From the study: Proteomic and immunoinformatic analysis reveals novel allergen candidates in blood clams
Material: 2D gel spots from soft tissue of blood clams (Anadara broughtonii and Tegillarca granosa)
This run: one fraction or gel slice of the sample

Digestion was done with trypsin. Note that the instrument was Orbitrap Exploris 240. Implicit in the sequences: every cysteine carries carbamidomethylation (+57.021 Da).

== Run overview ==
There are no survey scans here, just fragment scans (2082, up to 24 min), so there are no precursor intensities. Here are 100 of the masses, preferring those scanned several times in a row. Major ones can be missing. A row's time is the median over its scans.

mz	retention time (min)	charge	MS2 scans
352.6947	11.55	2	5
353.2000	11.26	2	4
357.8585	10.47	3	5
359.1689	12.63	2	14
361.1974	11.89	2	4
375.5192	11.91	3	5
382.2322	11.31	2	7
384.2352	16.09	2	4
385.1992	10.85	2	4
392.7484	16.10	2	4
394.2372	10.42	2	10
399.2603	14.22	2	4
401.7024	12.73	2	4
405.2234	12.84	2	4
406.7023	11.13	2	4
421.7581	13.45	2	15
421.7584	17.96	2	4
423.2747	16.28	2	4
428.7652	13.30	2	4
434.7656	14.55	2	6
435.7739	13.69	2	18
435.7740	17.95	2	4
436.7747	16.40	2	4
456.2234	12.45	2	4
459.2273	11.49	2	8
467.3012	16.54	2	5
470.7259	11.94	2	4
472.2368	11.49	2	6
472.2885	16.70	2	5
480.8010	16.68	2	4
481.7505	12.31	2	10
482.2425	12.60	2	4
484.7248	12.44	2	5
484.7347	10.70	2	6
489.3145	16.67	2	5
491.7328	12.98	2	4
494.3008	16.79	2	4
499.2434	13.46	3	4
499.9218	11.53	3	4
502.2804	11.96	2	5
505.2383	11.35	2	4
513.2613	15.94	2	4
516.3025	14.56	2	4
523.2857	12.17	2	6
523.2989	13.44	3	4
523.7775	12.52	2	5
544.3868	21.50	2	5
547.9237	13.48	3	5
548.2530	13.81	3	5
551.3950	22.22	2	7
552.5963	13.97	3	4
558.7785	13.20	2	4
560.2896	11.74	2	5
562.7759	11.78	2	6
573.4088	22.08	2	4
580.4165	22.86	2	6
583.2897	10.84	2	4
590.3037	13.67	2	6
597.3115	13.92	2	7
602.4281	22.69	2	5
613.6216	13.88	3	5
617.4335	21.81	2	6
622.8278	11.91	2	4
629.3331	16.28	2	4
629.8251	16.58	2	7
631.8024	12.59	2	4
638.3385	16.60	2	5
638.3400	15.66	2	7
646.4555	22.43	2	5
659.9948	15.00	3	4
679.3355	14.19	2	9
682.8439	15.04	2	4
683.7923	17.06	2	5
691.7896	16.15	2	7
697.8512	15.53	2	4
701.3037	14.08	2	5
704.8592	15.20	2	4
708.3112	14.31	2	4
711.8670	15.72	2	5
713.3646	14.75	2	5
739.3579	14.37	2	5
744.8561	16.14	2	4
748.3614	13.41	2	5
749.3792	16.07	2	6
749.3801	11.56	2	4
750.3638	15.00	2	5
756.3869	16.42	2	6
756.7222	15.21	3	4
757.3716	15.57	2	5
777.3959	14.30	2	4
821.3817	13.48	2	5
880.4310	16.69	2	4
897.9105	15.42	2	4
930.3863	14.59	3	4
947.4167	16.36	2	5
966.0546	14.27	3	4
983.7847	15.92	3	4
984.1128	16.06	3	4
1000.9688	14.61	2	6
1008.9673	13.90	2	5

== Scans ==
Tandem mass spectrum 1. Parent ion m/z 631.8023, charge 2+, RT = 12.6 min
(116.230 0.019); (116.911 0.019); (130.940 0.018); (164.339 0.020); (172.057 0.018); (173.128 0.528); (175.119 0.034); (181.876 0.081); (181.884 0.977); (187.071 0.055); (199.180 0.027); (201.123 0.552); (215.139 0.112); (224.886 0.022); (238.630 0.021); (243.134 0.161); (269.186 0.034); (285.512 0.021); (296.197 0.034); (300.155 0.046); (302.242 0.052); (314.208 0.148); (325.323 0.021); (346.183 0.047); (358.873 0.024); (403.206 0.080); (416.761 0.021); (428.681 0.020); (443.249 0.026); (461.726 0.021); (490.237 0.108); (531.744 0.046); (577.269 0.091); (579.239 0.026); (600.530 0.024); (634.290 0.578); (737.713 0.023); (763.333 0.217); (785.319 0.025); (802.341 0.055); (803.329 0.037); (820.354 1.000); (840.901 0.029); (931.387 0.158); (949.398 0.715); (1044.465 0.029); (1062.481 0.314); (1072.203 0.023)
Peak identities: 175.12: y1, 346.18: y4, 403.21: y5, 490.24: y6, 577.27: y7, 634.29: y8, 763.33: y9, 820.35: y10, 949.40: y11, 1062.48: y12, 531.74: y12++, 201.12: b2, 314.21: b3, 443.25: b4, 802.34: y10-H2O, 803.33: y10-NH3, 931.39: y11-H2O, 1044.47: y12-H2O, 296.20: b3-H2O, 173.13: a2, 187.07: int EG, 215.14: int LE-CO, 243.13: int LE, 300.16: int LEG
Proposed peptides: {"SLLEGEGSSGGGGR": "99%"}

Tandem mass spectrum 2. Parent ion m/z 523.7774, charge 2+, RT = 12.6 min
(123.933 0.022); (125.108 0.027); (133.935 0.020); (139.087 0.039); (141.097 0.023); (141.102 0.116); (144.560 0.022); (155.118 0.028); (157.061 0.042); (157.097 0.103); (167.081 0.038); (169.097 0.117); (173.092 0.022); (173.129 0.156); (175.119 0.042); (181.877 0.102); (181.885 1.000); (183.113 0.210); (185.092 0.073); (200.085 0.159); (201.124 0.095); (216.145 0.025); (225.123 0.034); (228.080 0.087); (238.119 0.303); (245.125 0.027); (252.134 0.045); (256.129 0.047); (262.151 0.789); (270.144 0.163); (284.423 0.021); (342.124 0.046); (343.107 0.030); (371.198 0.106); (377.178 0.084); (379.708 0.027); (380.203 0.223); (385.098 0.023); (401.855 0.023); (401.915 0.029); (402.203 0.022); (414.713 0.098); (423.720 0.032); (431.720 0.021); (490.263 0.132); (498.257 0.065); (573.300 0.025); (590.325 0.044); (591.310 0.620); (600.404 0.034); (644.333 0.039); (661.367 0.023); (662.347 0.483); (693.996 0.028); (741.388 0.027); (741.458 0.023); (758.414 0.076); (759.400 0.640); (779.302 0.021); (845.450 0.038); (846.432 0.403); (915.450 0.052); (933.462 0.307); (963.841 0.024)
Peak identities: 175.12: y1, 262.15: y2, 377.18: y3, 490.26: y4, 591.31: y5, 662.35: y6, 759.40: y7, 380.20: y7++, 846.43: y8, 423.72: y8++, 933.46: y9, 201.12: b2, 245.13: y2-NH3, 573.30: y5-H2O, 644.33: y6-H2O, 741.39: y7-H2O, 371.20: y7-H2O++, 414.71: y8-H2O++, 915.45: y9-H2O, 183.11: b2-H2O, 270.14: b3-H2O, 173.13: a2, 141.10: int PA-CO, 157.10: int SP-CO, 167.08: int SP-H2O, 169.10: int PA, 173.09: int AT, 185.09: int SP, 238.12: int SPA-H2O, 256.13: int SPA, 498.26: int PATLN(+0.98)
Proposed peptides: {"LSSPATLN(+0.98)SR": "99%"}

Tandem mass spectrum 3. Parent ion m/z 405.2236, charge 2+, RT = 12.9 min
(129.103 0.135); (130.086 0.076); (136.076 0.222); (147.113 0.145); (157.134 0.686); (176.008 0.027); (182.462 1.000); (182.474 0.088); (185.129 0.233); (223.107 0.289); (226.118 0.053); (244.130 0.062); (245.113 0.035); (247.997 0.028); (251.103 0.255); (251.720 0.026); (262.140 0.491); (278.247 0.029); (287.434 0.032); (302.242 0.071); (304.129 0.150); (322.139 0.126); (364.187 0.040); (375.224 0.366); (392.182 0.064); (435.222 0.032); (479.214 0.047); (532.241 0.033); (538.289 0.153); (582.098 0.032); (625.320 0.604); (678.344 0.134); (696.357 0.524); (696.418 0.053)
Peak identities: 147.11: y1, 262.14: y2, 375.22: y3, 538.29: y4, 625.32: y5, 696.36: y6, 185.13: b2, 435.22: b4, 129.10: y1-H2O, 130.09: y1-NH3, 244.13: y2-H2O, 245.11: y2-NH3, 678.34: y6-H2O, 157.13: a2, 223.11: int SY-CO, 251.10: int SY, 304.13: int ASY-H2O, 322.14: int ASY, 364.19: int SYL, 392.18: int YLD, 479.21: int SYLD, 136.08: imm. Y
Proposed peptides: {"LASYLDK": "99%"}

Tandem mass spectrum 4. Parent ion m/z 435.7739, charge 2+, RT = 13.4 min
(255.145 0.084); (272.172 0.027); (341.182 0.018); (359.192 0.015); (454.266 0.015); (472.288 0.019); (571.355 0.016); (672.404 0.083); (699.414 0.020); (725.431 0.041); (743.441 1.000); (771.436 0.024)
Peak identities: 272.17: y2, 472.29: y4, 571.36: y5, 672.40: y6, 743.44: y7, 255.15: y2-NH3, 725.43: y7-H2O, 359.19: int ATVS
Proposed peptides: {"(+28.03)-VATVSLPR": "90%"}

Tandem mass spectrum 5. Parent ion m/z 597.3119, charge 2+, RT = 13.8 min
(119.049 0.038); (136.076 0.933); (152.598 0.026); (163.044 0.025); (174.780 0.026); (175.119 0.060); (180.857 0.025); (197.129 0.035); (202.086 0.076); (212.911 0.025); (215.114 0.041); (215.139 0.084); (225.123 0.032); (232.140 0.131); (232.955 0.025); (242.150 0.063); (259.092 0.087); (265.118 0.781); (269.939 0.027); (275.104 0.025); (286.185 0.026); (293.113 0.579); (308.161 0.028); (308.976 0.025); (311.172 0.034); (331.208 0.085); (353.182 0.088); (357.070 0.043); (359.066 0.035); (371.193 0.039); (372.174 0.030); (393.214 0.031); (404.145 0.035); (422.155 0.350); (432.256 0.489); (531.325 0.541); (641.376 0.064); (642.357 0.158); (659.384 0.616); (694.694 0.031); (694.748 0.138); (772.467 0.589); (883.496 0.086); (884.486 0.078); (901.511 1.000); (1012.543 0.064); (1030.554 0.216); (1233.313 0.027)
Peak identities: 175.12: y1, 232.14: y2, 331.21: y3, 432.26: y4, 531.33: y5, 659.38: y6, 772.47: y7, 901.51: y8, 1030.55: y9, 293.11: b2, 422.16: b3, 215.11: y2-NH3, 641.38: y6-H2O, 642.36: y6-NH3, 883.50: y8-H2O, 884.49: y8-NH3, 1012.54: y9-H2O, 275.10: b2-H2O, 404.15: b3-H2O, 265.12: a2, 242.15: int LQ, 259.09: int EE, 353.18: int ELQ-H2O, 371.19: int ELQ, 372.17: int EEL, 136.08: imm. Y
Proposed peptides: {"YEELQVTVGR": "99%"}

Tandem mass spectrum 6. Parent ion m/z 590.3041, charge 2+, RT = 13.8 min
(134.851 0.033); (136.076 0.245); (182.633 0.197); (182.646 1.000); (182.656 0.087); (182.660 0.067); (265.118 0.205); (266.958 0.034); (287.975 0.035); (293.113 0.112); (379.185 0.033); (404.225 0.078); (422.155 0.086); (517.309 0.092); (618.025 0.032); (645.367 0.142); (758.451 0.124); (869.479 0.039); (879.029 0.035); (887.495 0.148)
Peak identities: 404.23: y4, 517.31: y5, 645.37: y6, 758.45: y7, 887.50: y8, 293.11: b2, 422.16: b3, 869.48: y8-H2O, 265.12: a2, 136.08: imm. Y
Proposed peptides: {"YEELQITAGR": "99%"}

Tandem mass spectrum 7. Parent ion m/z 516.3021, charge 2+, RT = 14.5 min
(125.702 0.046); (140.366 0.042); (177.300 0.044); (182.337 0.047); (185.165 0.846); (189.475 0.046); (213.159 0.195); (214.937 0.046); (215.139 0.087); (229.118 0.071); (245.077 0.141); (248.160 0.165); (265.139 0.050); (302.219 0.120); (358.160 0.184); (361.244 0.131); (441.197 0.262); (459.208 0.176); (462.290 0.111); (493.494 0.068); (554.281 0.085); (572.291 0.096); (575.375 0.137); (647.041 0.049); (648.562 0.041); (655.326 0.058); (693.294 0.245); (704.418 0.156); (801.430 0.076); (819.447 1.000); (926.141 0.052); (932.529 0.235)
Peak identities: 248.16: y2, 361.24: y3, 462.29: y4, 575.38: y5, 704.42: y6, 819.45: y7, 932.53: y8, 213.16: b2, 801.43: y7-H2O, 185.17: a2, 215.14: int LT, 229.12: int LD, 245.08: int DE, 358.16: int LDE, 459.21: int DELT
Proposed peptides: {"VLDELTLTK": "99%"}

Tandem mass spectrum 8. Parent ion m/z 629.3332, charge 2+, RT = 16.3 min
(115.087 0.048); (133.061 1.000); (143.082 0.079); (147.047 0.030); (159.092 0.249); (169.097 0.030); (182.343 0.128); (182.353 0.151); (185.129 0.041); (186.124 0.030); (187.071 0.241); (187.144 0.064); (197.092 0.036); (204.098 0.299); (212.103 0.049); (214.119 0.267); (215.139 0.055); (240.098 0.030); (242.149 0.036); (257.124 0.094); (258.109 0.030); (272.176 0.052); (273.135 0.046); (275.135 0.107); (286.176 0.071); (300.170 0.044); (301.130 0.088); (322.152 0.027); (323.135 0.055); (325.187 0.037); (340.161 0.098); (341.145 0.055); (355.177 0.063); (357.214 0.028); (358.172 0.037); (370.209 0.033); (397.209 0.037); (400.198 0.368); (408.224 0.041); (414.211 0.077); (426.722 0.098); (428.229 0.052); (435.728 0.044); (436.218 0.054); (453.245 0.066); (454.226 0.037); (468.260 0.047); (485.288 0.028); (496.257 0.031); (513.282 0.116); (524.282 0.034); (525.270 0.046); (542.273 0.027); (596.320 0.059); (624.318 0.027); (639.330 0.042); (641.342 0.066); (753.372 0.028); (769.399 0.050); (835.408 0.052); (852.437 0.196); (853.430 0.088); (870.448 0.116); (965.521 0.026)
Peak identities: 133.06: y1, 204.10: y2, 275.14: y3, 214.12: b2, 400.20: b3, 513.28: b4, 641.34: b5, 769.40: b6, 870.45: b7, 187.07: y2-NH3, 257.12: y3-H2O, 258.11: y3-NH3, 370.21: y4-H2O, 197.09: b2-NH3, 496.26: b4-NH3, 624.32: b5-NH3, 852.44: b7-H2O, 965.52: b8-H2O, 186.12: a2, 485.29: a4, 115.09: int AA-CO, 143.08: int AA, 185.13: int IA, 187.14: int TI-CO, 215.14: int TI, 242.15: int IQ, 272.18: int WI-CO, 273.14: int NW-CO, 286.18: int TIA, 300.17: int WI, 301.13: int NW, 340.16: int QQT-H2O, 357.21: int TIAA, 358.17: int QQT, 414.21: int NWI, 428.23: int WIQ, 542.27: int NWIQ, 159.09: imm. W
Proposed peptides: {"VNWIQQTIAAN": "99%"}

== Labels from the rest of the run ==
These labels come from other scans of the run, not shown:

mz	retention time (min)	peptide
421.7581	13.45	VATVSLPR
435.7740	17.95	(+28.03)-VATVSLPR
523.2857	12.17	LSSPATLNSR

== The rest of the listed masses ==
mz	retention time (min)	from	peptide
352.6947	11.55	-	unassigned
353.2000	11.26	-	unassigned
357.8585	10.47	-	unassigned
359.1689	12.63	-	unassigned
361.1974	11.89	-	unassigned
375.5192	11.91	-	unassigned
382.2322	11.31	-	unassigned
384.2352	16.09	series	likely a PEG-type polymer or detergent, in a series 44.026 Da apart in neutral mass
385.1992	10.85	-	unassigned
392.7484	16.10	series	likely a PEG-type polymer or detergent, in a series 44.026 Da apart in neutral mass
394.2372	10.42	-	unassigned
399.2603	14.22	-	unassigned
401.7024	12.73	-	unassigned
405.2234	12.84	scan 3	LASYLDK
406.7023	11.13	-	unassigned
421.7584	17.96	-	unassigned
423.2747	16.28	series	likely a PEG-type polymer or detergent, in a series 44.026 Da apart in neutral mass
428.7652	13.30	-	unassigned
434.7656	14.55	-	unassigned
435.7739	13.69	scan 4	(+28.03)-VATVSLPR
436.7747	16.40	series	likely a PEG-type polymer or detergent, in a series 44.026 Da apart in neutral mass
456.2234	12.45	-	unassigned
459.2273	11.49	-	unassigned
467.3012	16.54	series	likely a PEG-type polymer or detergent, in a series 44.026 Da apart in neutral mass
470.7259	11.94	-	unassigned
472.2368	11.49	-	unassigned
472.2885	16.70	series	likely a PEG-type polymer or detergent, in a series 44.026 Da apart in neutral mass
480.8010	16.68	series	likely a PEG-type polymer or detergent, in a series 44.026 Da apart in neutral mass
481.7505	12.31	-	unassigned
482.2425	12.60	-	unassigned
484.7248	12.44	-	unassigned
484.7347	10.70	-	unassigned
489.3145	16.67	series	likely a PEG-type polymer or detergent, in a series 44.026 Da apart in neutral mass
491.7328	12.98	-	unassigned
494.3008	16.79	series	likely a PEG-type polymer or detergent, in a series 44.026 Da apart in neutral mass
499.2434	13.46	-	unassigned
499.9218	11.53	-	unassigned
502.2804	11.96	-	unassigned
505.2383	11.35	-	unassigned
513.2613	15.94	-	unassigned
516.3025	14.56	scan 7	VLDELTLTK
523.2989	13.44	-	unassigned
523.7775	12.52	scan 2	LSSPATLN(+0.98)SR
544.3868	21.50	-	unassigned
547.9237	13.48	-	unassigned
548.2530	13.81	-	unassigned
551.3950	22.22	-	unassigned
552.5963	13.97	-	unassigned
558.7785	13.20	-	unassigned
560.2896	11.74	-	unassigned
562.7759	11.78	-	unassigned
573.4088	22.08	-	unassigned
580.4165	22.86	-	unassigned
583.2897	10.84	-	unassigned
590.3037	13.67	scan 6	YEELQITAGR
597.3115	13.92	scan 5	YEELQVTVGR
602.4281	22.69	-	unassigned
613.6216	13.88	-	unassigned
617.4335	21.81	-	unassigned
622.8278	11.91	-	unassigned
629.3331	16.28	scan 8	VNWIQQTIAAN
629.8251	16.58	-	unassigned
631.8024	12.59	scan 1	SLLEGEGSSGGGGR
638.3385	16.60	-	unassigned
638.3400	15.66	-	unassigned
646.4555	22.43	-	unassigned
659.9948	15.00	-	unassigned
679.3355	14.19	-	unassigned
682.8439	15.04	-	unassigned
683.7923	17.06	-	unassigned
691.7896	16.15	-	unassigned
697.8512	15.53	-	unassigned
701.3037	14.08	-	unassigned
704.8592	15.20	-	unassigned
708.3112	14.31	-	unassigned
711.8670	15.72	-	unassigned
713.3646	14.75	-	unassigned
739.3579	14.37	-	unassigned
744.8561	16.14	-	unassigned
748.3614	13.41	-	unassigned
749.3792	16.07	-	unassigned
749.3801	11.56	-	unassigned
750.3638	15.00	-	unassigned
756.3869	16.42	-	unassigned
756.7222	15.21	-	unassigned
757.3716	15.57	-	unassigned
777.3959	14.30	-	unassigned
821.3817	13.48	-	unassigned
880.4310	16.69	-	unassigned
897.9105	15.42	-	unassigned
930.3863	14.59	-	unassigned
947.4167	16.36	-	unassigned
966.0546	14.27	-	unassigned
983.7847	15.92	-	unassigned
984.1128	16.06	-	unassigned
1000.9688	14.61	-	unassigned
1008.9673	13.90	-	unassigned